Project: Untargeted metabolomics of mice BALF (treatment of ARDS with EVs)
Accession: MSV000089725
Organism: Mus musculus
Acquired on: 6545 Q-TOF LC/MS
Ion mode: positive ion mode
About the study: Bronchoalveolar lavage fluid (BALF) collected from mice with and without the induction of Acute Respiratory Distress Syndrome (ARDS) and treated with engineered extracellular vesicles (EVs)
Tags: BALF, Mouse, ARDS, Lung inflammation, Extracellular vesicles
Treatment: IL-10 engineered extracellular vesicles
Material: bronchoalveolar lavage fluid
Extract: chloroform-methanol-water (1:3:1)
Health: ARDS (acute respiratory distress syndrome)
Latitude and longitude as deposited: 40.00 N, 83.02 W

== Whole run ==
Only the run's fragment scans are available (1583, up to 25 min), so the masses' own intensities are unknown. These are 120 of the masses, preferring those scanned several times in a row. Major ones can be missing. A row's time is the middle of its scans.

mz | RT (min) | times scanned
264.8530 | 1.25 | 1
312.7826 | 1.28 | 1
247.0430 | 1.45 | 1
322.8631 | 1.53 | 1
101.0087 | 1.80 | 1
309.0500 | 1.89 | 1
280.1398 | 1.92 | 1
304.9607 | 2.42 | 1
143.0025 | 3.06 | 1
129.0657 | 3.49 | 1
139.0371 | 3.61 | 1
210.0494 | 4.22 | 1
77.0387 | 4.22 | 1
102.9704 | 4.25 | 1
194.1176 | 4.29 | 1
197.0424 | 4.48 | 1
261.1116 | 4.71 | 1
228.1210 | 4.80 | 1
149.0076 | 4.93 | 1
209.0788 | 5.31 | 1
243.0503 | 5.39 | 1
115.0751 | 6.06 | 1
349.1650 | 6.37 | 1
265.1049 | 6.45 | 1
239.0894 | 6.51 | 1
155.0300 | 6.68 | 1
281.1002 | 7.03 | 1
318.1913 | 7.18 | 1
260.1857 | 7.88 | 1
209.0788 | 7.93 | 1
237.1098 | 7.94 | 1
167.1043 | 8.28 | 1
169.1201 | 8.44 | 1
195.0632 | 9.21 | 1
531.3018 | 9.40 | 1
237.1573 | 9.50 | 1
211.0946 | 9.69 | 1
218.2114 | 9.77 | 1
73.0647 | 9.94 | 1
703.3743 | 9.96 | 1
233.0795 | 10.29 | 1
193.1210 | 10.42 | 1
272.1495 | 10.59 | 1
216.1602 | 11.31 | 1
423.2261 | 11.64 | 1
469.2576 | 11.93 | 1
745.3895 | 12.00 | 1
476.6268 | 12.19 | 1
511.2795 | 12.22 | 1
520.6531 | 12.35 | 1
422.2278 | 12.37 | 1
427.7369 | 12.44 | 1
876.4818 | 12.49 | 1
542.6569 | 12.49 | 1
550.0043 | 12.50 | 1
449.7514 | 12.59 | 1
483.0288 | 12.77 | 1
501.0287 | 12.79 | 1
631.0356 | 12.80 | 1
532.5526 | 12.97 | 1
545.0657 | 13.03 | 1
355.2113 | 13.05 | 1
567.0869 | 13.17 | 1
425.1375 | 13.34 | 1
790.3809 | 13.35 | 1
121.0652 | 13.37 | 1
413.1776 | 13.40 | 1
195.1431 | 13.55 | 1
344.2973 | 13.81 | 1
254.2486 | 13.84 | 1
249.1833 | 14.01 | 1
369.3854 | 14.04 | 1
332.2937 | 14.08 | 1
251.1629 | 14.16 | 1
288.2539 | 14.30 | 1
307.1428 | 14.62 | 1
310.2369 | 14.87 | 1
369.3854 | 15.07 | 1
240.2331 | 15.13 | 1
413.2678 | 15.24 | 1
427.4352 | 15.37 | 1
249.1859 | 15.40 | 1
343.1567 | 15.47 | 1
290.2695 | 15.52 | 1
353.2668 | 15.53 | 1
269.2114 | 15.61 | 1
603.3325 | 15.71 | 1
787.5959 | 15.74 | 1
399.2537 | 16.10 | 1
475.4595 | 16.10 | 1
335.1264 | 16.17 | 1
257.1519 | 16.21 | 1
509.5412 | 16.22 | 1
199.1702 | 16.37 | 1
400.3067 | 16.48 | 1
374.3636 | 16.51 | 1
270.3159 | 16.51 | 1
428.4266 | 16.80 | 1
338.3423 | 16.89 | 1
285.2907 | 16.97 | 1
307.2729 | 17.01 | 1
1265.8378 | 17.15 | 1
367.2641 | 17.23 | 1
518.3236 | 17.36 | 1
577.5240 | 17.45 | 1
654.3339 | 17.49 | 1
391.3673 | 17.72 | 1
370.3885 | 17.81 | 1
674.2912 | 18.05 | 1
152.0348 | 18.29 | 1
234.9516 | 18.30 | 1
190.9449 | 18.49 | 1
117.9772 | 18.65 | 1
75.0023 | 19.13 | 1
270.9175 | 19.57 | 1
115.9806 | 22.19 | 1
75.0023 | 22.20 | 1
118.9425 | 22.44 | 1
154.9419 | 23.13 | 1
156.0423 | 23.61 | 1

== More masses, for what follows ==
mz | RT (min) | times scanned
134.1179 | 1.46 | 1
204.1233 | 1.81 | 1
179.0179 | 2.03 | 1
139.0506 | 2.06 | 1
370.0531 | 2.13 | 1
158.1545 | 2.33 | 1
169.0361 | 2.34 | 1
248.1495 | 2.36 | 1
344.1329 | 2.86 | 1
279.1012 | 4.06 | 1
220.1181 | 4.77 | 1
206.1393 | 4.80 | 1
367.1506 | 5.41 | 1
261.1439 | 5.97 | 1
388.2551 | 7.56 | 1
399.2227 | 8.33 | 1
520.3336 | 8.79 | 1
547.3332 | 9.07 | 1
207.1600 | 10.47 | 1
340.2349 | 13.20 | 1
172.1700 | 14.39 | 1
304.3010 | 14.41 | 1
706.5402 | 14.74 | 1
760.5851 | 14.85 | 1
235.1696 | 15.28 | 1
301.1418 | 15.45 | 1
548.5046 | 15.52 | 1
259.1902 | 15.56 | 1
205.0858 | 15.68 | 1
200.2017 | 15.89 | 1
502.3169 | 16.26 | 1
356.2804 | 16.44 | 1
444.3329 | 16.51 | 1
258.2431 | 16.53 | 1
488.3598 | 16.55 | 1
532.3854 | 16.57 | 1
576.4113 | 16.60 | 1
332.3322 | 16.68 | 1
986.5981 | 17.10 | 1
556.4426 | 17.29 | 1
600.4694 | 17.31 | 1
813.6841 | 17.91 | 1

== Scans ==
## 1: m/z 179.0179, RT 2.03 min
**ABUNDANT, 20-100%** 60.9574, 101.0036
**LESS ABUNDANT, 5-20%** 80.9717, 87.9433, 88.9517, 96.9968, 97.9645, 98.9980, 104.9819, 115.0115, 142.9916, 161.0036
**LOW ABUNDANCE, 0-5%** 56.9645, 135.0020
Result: Likely Dimethyl sulfoxide, C[S+](C)[O-] (C2H6OS, [2M+Na]+). Another ion of the same compound would help confirm this. Estimated probability 0.71.

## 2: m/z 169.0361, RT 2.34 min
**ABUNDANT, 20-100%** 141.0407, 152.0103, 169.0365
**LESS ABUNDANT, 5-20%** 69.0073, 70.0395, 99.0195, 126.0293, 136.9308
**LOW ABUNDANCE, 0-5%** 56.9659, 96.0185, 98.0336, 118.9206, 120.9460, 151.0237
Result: [M+H]+ of C5H4N4O3. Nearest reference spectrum Uric acid, O=c1[nH]c(=O)c2[nH]c(=O)[nH]c2[nH]1; the fit is partial, so an isomer is as likely.

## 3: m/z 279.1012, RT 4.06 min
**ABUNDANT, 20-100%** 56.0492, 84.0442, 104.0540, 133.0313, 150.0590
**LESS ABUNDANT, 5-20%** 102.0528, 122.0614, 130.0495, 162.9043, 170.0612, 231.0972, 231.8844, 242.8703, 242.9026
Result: Assigned product ions: 150.0590 C5H12NO2S+, 133.0313 C5H9O2S+, 122.0614 C7H8NO+, 104.0540 C4H10NS+, 84.0442 C4H6NO+, 56.0492 C3H6N+. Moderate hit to gamma-Glutamylmethionine, CSCCC(NC(=O)CCC(N)C(=O)O)C(=O)O; C10H18N2O5S as [M+H]+. The formula is firmer than the structure.

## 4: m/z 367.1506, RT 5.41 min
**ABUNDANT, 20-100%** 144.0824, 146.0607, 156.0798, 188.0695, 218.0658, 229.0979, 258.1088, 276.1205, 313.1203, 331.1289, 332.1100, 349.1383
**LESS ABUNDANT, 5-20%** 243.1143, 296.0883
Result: [M+H]+ of C17H22N2O7; probably 1-beta-D-Glucopyranosyl-L-tryptophan, NC(Cc1cn(C2OC(CO)C(O)C(O)C2O)c2ccccc12)C(=O)O or a near isomer. Estimated probability 0.79.
Chance of each structure for C17H22N2O7 [M+H]+:
1-beta-D-Glucopyranosyl-L-tryptophan, NC(Cc1cn(C2OC(CO)C(O)C(O)C2O)c2ccccc12)C(=O)O: 0.35
Tryptophan 2-C-mannoside, NC(Cc1c(C2OC(CO)C(O)C(O)C2O)[nH]c2ccccc12)C(=O)O: 0.17
NC(Cc1c[nH]c2ccccc12)C(=O)OCC1OC(O)C(O)C(O)C1O: 0.04
NC(Cc1c[nH]c2ccccc12)C(=O)OC1C(O)OC(CO)C(O)C1O: 0.03
none of these: 0.41

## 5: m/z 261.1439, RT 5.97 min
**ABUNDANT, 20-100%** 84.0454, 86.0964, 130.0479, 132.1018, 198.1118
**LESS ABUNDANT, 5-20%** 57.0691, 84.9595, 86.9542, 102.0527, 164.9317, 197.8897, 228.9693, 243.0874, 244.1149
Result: [M+H]+ of C11H20N2O5; a weak lead is gamma-Glutamylleucine, CC(C)CC(NC(=O)CCC(N)C(=O)O)C(=O)O or something close to it. A better scan would help confirm this. Estimated probability 0.52.
Chance of each structure for C11H20N2O5 [M+H]+:
gamma-Glutamylleucine, CC(C)CC(NC(=O)CCC(N)C(=O)O)C(=O)O: 0.28
gamma-Glu-Ile, CCC(C)C(NC(=O)CCC(N)C(=O)O)C(=O)O: 0.24
2-[[(4S)-4-amino-4-carboxybutanoyl]amino]hexanoic acid, CCCCC(NC(=O)CCC(N)C(=O)O)C(=O)O: 0.03
none of these: 0.45

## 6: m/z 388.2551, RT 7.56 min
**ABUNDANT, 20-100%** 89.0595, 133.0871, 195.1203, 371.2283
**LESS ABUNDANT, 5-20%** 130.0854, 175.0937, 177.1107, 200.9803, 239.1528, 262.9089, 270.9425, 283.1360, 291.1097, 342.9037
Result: Fragment formulas: 371.2283 C16H35O9+, 133.0871 C6H13O3+, 89.0595 C4H9O2+. Likely Octaethylene glycol, OCCOCCOCCOCCOCCOCCOCCOCCO (C16H34O9, [M+NH4]+). Estimated probability 0.82.
Chance of each structure for C16H34O9 [M+NH4]+:
Octaethylene glycol, OCCOCCOCCOCCOCCOCCOCCOCCO: 0.82
none of these: 0.18

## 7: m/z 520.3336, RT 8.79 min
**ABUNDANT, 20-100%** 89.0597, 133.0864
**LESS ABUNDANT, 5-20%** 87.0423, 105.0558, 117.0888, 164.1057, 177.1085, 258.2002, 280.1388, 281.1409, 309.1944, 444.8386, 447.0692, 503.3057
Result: Peaks explained: 133.0864 C6H13O3+, 89.0597 C4H9O2+. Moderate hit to undecaethylene glycol, OCCOCCOCCOCCOCCOCCOCCOCCOCCOCCOCCO; C22H46O12 as [M+NH4]+. The formula is firmer than the structure.

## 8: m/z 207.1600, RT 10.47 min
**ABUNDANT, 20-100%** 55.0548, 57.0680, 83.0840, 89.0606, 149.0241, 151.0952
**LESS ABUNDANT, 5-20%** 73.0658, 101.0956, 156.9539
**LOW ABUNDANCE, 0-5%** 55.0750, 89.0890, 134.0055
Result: Likely Triethylene glycol monobutyl ether, CCCCOCCOCCOCCO (C10H22O4, [M+H]+). Estimated probability 0.71. Class: Organooxygen compounds. A better scan would help confirm this.
Chance of each structure for C10H22O4 [M+H]+:
Triethylene glycol monobutyl ether, CCCCOCCOCCOCCO: 0.71
none of these: 0.29

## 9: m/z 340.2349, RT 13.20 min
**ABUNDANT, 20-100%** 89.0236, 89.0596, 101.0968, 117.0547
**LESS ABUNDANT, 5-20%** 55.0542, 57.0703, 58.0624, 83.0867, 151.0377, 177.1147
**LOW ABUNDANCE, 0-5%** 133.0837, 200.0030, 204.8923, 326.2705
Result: Assigned ions: 117.0547 C5H9O3+, 101.0968 C6H13O+, 89.0596 C4H9O2+, 89.0236 C3H5O3+. Likely 2-[2-[2-(2-butoxyethoxy)ethoxy]ethoxy]ethyl ethyl carbonate, CCCCOCCOCCOCCOCCOC(=O)OCC (C15H30O7, [M+NH4]+). Estimated probability 0.73.
Chance of each structure for C15H30O7 [M+NH4]+:
2-[2-[2-(2-butoxyethoxy)ethoxy]ethoxy]ethyl ethyl carbonate, CCCCOCCOCCOCCOCCOC(=O)OCC: 0.73
none of these: 0.27

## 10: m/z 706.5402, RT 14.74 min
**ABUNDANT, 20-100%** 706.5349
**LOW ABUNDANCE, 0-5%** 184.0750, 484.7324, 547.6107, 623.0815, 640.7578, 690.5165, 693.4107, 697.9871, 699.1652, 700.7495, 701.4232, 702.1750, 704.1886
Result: PC 30:0, C38H76NO8P, [M+H]+; phosphatidylcholine by its class-specific fragments.

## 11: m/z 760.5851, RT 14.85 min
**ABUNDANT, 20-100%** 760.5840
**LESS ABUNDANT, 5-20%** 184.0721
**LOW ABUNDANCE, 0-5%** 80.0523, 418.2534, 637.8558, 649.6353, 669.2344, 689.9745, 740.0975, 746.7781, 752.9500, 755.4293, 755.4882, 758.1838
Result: Level 3: PC 34:1 | C42H82NO8P | [M+H]+.

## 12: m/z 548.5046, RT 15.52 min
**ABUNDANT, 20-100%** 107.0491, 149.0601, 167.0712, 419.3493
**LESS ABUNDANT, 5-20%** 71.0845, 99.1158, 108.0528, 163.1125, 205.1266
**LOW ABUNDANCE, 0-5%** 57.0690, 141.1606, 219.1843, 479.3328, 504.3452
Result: Irganox 1076, CCCCCCCCCCCCCCCCCCOC(=O)CCc1cc(C(C)(C)C)c(O)c(C(C)(C)C)c1 or a close isomer (C35H62O3, [M+NH4]+). Estimated probability 0.90.
Chance of each structure for C35H62O3 [M+NH4]+:
Irganox 1076, CCCCCCCCCCCCCCCCCCOC(=O)CCc1cc(C(C)(C)C)c(O)c(C(C)(C)C)c1: 0.40
none of these: 0.60

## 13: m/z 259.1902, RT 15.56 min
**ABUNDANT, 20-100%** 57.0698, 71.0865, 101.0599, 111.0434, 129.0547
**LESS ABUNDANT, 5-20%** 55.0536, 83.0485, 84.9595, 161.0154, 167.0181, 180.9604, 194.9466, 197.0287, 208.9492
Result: Fragment formulas: 129.0547 C6H9O3+, 111.0434 C6H7O2+, 101.0599 C5H9O2+, 83.0485 C5H7O+, 71.0865 C5H11+, 57.0698 C4H9+. [M+H]+ of C14H26O4; probably Mono(2-ethylhexyl) adipate, CCCCC(CC)COC(=O)CCCCC(=O)O or a near isomer. Estimated probability 0.78.
Chance of each structure for C14H26O4 [M+H]+:
Mono(2-ethylhexyl) adipate, CCCCC(CC)COC(=O)CCCCC(=O)O: 0.38
Diisobutyl adipate, CC(C)COC(=O)CCCCC(=O)OCC(C)C: 0.04
none of these: 0.58

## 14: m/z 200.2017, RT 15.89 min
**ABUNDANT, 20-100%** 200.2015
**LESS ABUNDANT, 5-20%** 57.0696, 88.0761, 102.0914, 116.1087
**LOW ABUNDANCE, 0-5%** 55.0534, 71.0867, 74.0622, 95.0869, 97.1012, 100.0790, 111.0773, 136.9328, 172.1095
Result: Peaks explained: 102.0914 C5H12NO+, 88.0761 C4H10NO+, 57.0696 C4H9+, 55.0534 C4H7+. [M+H]+ of C12H25NO; probably Dodecanamide, CCCCCCCCCCCC(N)=O or a near isomer. Estimated probability 0.74. Class: Fatty Acyls.

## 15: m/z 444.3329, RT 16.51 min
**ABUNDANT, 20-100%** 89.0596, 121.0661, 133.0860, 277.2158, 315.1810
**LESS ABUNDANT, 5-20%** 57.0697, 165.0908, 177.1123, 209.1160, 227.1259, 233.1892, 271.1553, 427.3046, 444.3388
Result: Assigned product ions: 315.1810 C16H27O6+, 165.0908 C10H13O2+, 121.0661 C8H9O+, 57.0697 C4H9+. Likely CC(C)(C)CC(C)(C)c1ccc(OCCOCCOCCOCCOCCO)cc1 (C24H42O6, [M+NH4]+). Estimated probability 0.76.
Chance of each structure for C24H42O6 [M+NH4]+:
CC(C)(C)CC(C)(C)c1ccc(OCCOCCOCCOCCOCCO)cc1: 0.76
none of these: 0.24

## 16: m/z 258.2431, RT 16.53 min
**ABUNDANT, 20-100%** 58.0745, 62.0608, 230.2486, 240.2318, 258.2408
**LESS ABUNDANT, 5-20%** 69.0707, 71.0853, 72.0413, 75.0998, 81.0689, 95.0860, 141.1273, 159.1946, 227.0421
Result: N-acylethanolamine; NAE 13:0; C15H31NO2; [M+H]+.

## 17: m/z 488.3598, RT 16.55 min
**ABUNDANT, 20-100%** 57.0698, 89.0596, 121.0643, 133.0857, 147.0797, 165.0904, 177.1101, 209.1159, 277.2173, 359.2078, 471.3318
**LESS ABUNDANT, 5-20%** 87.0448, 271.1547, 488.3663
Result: Assigned ions: 471.3318 C26H47O7+, 359.2078 C18H31O7+, 209.1159 C12H17O3+, 165.0904 C10H13O2+, 121.0643 C8H9O+, 57.0698 C4H9+. Likely CC(C)(C)CC(C)(C)c1ccc(OCCOCCOCCOCCOCCOCCO)cc1 (C26H46O7, [M+NH4]+). Estimated probability 0.77.
Chance of each structure for C26H46O7 [M+NH4]+:
CC(C)(C)CC(C)(C)c1ccc(OCCOCCOCCOCCOCCOCCO)cc1: 0.77
none of these: 0.23

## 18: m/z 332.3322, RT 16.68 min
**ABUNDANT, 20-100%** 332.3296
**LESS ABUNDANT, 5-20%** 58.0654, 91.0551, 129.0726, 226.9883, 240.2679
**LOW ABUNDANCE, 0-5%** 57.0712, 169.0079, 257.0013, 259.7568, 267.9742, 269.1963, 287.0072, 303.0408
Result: [M]+ of C23H42N; a weak lead is Benzyl-dimethyl-tetradecylammonium, CCCCCCCCCCCCCC[N+](C)(C)Cc1ccccc1 or something close to it. Estimated probability 0.58.

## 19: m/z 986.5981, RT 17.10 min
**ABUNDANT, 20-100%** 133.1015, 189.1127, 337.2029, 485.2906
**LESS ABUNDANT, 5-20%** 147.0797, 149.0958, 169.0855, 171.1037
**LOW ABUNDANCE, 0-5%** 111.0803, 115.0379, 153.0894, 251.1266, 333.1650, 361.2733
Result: Likely CCCc1ccc(C2OC(C(O)CO)C3OC(c4ccc(CCC)cc4)OC(CCC)C3O2)cc1 (C29H40O6, [2M+NH4]+). Another ion of the same compound would help confirm this. Estimated probability 0.72.

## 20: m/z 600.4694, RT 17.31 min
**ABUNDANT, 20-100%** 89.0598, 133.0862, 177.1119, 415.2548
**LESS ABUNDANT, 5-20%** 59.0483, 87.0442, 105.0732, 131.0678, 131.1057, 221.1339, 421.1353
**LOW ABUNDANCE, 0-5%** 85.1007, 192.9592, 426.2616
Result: [M+NH4]+ of C30H62O10; probably Polidocanol, CCCCCCCCCCCCOCCOCCOCCOCCOCCOCCOCCOCCOCCO or a near isomer. Estimated probability 0.83.

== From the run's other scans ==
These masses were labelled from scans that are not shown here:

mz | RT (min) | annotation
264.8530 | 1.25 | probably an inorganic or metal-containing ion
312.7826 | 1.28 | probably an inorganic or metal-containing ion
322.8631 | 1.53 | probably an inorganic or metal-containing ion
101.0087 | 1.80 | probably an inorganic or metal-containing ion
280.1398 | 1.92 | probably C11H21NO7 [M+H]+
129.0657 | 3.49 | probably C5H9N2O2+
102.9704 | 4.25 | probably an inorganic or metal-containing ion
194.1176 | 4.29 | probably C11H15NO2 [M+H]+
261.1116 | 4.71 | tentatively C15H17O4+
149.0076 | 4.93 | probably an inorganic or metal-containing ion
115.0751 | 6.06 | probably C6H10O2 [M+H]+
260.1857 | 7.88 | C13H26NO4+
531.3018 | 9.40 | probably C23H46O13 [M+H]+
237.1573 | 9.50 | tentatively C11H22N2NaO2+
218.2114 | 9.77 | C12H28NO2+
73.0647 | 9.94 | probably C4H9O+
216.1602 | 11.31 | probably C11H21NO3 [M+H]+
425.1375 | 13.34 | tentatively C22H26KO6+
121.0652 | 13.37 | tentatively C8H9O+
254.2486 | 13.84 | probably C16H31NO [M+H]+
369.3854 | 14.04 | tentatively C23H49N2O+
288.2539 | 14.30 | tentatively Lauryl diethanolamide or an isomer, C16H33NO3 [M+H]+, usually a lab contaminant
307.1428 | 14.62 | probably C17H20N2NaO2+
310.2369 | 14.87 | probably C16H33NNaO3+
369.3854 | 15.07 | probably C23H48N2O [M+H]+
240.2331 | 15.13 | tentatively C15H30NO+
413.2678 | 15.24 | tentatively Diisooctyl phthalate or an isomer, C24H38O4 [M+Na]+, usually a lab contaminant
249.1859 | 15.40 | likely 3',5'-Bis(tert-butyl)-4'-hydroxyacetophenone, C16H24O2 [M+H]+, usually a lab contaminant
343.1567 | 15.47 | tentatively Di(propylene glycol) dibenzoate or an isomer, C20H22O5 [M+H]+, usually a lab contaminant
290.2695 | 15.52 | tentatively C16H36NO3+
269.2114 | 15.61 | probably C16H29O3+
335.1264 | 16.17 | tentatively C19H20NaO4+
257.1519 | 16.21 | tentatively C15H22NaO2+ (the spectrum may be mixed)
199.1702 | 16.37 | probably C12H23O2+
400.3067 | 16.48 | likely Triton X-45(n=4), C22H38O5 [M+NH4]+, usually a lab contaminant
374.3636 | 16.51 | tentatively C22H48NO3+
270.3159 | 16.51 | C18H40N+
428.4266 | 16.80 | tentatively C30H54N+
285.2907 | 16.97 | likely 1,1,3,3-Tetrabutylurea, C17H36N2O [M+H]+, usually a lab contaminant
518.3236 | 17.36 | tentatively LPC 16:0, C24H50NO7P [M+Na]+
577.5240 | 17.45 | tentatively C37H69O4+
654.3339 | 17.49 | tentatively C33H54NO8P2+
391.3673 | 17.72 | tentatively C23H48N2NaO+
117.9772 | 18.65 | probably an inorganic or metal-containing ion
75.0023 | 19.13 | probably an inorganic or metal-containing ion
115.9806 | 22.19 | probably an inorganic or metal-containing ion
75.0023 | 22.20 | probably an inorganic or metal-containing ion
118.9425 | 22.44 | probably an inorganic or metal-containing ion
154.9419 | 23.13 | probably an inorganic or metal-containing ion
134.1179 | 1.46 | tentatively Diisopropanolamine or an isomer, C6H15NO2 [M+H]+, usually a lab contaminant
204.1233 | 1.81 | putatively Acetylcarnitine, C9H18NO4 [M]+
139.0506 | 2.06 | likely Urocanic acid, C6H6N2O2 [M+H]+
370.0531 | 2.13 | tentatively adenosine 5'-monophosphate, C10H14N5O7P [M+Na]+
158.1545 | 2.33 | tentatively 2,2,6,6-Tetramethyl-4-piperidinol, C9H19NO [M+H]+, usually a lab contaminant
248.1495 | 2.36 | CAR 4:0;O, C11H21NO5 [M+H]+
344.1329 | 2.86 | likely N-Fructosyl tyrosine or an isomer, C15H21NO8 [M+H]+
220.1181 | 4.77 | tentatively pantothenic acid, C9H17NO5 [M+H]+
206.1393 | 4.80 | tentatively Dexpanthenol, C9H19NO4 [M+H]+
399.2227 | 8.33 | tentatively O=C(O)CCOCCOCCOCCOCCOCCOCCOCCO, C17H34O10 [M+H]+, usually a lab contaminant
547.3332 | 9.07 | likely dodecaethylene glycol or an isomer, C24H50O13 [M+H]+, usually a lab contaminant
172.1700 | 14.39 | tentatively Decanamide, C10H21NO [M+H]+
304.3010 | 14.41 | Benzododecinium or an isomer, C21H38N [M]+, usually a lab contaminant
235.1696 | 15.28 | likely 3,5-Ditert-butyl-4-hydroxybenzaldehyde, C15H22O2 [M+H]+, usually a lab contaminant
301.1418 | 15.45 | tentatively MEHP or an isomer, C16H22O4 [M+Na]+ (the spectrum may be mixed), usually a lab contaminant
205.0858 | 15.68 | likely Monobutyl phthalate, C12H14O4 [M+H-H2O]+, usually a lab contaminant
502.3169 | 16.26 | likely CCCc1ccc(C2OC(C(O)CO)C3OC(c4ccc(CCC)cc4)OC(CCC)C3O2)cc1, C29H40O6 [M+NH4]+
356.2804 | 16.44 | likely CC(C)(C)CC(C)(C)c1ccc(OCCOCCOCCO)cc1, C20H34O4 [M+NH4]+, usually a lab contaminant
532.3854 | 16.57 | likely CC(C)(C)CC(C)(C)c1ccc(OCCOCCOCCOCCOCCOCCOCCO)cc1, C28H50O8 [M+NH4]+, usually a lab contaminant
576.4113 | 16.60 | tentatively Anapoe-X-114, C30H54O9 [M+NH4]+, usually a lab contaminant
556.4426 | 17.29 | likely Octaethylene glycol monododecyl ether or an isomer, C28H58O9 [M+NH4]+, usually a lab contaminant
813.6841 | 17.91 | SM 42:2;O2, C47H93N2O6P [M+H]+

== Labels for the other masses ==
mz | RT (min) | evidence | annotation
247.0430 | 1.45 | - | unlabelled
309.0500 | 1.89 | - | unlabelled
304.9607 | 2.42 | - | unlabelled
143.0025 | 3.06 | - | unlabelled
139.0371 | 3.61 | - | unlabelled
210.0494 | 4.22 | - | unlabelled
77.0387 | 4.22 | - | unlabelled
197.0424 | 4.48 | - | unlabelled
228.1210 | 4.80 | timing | probably [M+Na]+ of the molecule that gives 206.1393 (tentatively Dexpanthenol)
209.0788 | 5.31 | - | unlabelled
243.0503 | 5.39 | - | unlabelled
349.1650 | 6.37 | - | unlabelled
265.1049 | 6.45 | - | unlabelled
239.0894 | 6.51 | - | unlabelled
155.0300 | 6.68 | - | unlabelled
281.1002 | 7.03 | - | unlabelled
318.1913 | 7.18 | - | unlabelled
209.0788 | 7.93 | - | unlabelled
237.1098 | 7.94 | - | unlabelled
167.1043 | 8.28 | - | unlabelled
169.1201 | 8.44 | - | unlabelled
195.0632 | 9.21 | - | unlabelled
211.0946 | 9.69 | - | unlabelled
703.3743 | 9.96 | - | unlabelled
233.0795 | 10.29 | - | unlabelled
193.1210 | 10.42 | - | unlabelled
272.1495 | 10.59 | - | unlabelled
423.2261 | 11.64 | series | likely an ethoxylated polymer, one of a series 44.026 Da apart in neutral mass
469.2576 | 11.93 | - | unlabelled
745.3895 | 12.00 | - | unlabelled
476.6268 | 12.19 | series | likely an ethoxylated polymer, one of a series 44.026 Da apart in neutral mass
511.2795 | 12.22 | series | likely an ethoxylated polymer, one of a series 44.026 Da apart in neutral mass
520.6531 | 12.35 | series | likely an ethoxylated polymer, one of a series 44.026 Da apart in neutral mass
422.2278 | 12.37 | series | likely an ethoxylated polymer, one of a series 44.026 Da apart in neutral mass
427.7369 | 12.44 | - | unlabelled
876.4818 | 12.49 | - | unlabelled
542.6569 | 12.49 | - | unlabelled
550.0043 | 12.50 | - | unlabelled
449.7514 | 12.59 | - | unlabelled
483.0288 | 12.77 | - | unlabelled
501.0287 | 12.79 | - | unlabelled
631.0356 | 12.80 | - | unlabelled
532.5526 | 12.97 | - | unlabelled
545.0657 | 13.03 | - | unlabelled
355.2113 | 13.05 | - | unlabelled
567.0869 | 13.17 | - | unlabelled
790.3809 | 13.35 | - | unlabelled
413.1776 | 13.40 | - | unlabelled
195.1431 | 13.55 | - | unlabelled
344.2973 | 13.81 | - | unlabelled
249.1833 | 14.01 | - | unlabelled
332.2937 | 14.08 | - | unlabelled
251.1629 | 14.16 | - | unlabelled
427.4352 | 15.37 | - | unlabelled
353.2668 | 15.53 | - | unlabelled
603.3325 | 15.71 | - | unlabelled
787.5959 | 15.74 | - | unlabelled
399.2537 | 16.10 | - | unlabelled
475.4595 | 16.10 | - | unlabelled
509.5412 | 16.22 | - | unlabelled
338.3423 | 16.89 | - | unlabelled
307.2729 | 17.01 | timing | probably [M+Na]+ of the molecule that gives 285.2907 (likely 1,1,3,3-Tetrabutylurea), usually a lab contaminant
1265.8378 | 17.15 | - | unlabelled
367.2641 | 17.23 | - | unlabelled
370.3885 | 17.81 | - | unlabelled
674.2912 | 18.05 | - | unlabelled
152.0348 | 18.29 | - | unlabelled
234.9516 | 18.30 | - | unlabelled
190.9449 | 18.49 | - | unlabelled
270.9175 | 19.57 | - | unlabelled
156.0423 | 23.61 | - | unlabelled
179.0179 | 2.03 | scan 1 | likely Dimethyl sulfoxide, C2H6OS [2M+Na]+, usually a lab contaminant
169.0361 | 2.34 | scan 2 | tentatively Uric acid or an isomer, C5H4N4O3 [M+H]+
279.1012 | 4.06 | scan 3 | tentatively gamma-Glutamylmethionine or an isomer, C10H18N2O5S [M+H]+
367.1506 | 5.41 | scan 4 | likely 1-beta-D-Glucopyranosyl-L-tryptophan or an isomer, C17H22N2O7 [M+H]+
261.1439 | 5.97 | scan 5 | tentatively gamma-Glutamylleucine or an isomer, C11H20N2O5 [M+H]+
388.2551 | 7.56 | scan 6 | likely Octaethylene glycol, C16H34O9 [M+NH4]+, usually a lab contaminant
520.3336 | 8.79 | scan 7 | tentatively undecaethylene glycol or an isomer, C22H46O12 [M+NH4]+, usually a lab contaminant
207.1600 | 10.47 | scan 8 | likely Triethylene glycol monobutyl ether, C10H22O4 [M+H]+, usually a lab contaminant
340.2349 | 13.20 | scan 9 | likely 2-[2-[2-(2-butoxyethoxy)ethoxy]ethoxy]ethyl ethyl carbonate, C15H30O7 [M+NH4]+, usually a lab contaminant
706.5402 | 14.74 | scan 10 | PC 30:0, C38H76NO8P [M+H]+
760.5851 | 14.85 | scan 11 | PC 34:1, C42H82NO8P [M+H]+
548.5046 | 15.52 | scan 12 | Irganox 1076 or an isomer, C35H62O3 [M+NH4]+, usually a lab contaminant
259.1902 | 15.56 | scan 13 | likely Mono(2-ethylhexyl) adipate or an isomer, C14H26O4 [M+H]+, usually a lab contaminant
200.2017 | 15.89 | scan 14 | likely Dodecanamide or an isomer, C12H25NO [M+H]+, usually a lab contaminant
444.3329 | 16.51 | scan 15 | likely CC(C)(C)CC(C)(C)c1ccc(OCCOCCOCCOCCOCCO)cc1, C24H42O6 [M+NH4]+, usually a lab contaminant
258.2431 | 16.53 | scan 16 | NAE 13:0, C15H31NO2 [M+H]+
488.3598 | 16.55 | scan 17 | likely CC(C)(C)CC(C)(C)c1ccc(OCCOCCOCCOCCOCCOCCO)cc1, C26H46O7 [M+NH4]+, usually a lab contaminant
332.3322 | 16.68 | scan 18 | tentatively Benzyl-dimethyl-tetradecylammonium or an isomer, C23H42N [M]+, usually a lab contaminant
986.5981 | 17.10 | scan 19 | likely CCCc1ccc(C2OC(C(O)CO)C3OC(c4ccc(CCC)cc4)OC(CCC)C3O2)cc1, C29H40O6 [2M+NH4]+
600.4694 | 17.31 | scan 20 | likely Polidocanol or an isomer, C30H62O10 [M+NH4]+, usually a lab contaminant

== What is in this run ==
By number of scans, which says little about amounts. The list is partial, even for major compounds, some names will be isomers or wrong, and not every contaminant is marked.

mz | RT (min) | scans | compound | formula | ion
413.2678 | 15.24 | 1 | tentatively Diisooctyl phthalate or an isomer, usually a lab contaminant | C24H38O4 | [M+Na]+
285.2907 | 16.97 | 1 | likely 1,1,3,3-Tetrabutylurea, usually a lab contaminant | C17H36N2O | [M+H]+
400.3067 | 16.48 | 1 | likely Triton X-45(n=4), usually a lab contaminant | C22H38O5 | [M+NH4]+
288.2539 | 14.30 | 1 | tentatively Lauryl diethanolamide or an isomer, usually a lab contaminant | C16H33NO3 | [M+H]+
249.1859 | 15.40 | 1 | likely 3',5'-Bis(tert-butyl)-4'-hydroxyacetophenone, usually a lab contaminant | C16H24O2 | [M+H]+
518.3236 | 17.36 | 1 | tentatively LPC 16:0 | C24H50NO7P | [M+Na]+
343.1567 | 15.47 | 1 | tentatively Di(propylene glycol) dibenzoate or an isomer, usually a lab contaminant | C20H22O5 | [M+H]+
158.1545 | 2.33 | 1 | tentatively 2,2,6,6-Tetramethyl-4-piperidinol, usually a lab contaminant | C9H19NO | [M+H]+
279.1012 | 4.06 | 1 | tentatively gamma-Glutamylmethionine or an isomer | C10H18N2O5S | [M+H]+
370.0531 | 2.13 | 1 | tentatively adenosine 5'-monophosphate | C10H14N5O7P | [M+Na]+
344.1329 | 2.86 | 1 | likely N-Fructosyl tyrosine or an isomer | C15H21NO8 | [M+H]+
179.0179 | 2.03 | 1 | likely Dimethyl sulfoxide, usually a lab contaminant | C2H6OS | [2M+Na]+
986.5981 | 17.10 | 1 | likely CCCc1ccc(C2OC(C(O)CO)C3OC(c4ccc(CCC)cc4)OC(CCC)C3O2)cc1 | C29H40O6 | [2M+NH4]+
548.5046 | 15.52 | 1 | Irganox 1076 or an isomer, usually a lab contaminant | C35H62O3 | [M+NH4]+
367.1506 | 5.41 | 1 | likely 1-beta-D-Glucopyranosyl-L-tryptophan or an isomer | C17H22N2O7 | [M+H]+
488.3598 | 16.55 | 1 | likely CC(C)(C)CC(C)(C)c1ccc(OCCOCCOCCOCCOCCOCCO)cc1, usually a lab contaminant | C26H46O7 | [M+NH4]+
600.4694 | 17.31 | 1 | likely Polidocanol or an isomer, usually a lab contaminant | C30H62O10 | [M+NH4]+
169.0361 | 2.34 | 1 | tentatively Uric acid or an isomer | C5H4N4O3 | [M+H]+
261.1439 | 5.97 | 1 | tentatively gamma-Glutamylleucine or an isomer | C11H20N2O5 | [M+H]+
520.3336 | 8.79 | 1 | tentatively undecaethylene glycol or an isomer, usually a lab contaminant | C22H46O12 | [M+NH4]+
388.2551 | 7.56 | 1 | likely Octaethylene glycol, usually a lab contaminant | C16H34O9 | [M+NH4]+
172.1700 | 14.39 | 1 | tentatively Decanamide | C10H21NO | [M+H]+
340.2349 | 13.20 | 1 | likely 2-[2-[2-(2-butoxyethoxy)ethoxy]ethoxy]ethyl ethyl carbonate, usually a lab contaminant | C15H30O7 | [M+NH4]+
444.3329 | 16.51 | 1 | likely CC(C)(C)CC(C)(C)c1ccc(OCCOCCOCCOCCOCCO)cc1, usually a lab contaminant | C24H42O6 | [M+NH4]+
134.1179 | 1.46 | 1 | tentatively Diisopropanolamine or an isomer, usually a lab contaminant | C6H15NO2 | [M+H]+
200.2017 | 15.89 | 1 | likely Dodecanamide or an isomer, usually a lab contaminant | C12H25NO | [M+H]+
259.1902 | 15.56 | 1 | likely Mono(2-ethylhexyl) adipate or an isomer, usually a lab contaminant | C14H26O4 | [M+H]+
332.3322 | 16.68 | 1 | tentatively Benzyl-dimethyl-tetradecylammonium or an isomer, usually a lab contaminant | C23H42N | [M]+
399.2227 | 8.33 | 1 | tentatively O=C(O)CCOCCOCCOCCOCCOCCOCCOCCO, usually a lab contaminant | C17H34O10 | [M+H]+
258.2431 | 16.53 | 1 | NAE 13:0 | C15H31NO2 | [M+H]+
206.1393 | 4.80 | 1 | tentatively Dexpanthenol | C9H19NO4 | [M+H]+
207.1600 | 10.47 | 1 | likely Triethylene glycol monobutyl ether, usually a lab contaminant | C10H22O4 | [M+H]+
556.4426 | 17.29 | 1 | likely Octaethylene glycol monododecyl ether or an isomer, usually a lab contaminant | C28H58O9 | [M+NH4]+
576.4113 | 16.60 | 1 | tentatively Anapoe-X-114, usually a lab contaminant | C30H54O9 | [M+NH4]+
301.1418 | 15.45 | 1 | tentatively MEHP or an isomer (the spectrum may be mixed), usually a lab contaminant | C16H22O4 | [M+Na]+
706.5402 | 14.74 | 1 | PC 30:0 | C38H76NO8P | [M+H]+
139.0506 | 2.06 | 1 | likely Urocanic acid | C6H6N2O2 | [M+H]+
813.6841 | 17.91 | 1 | SM 42:2;O2 | C47H93N2O6P | [M+H]+
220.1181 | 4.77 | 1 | tentatively pantothenic acid | C9H17NO5 | [M+H]+
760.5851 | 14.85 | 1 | PC 34:1 | C42H82NO8P | [M+H]+
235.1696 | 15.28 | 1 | likely 3,5-Ditert-butyl-4-hydroxybenzaldehyde, usually a lab contaminant | C15H22O2 | [M+H]+
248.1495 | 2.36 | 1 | CAR 4:0;O | C11H21NO5 | [M+H]+
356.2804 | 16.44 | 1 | likely CC(C)(C)CC(C)(C)c1ccc(OCCOCCOCCO)cc1, usually a lab contaminant | C20H34O4 | [M+NH4]+
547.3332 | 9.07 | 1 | likely dodecaethylene glycol or an isomer, usually a lab contaminant | C24H50O13 | [M+H]+
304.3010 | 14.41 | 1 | Benzododecinium or an isomer, usually a lab contaminant | C21H38N | [M]+
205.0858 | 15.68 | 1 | likely Monobutyl phthalate, usually a lab contaminant | C12H14O4 | [M+H-H2O]+
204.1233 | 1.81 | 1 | putatively Acetylcarnitine | C9H18NO4 | [M]+
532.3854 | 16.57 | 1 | likely CC(C)(C)CC(C)(C)c1ccc(OCCOCCOCCOCCOCCOCCOCCO)cc1, usually a lab contaminant | C28H50O8 | [M+NH4]+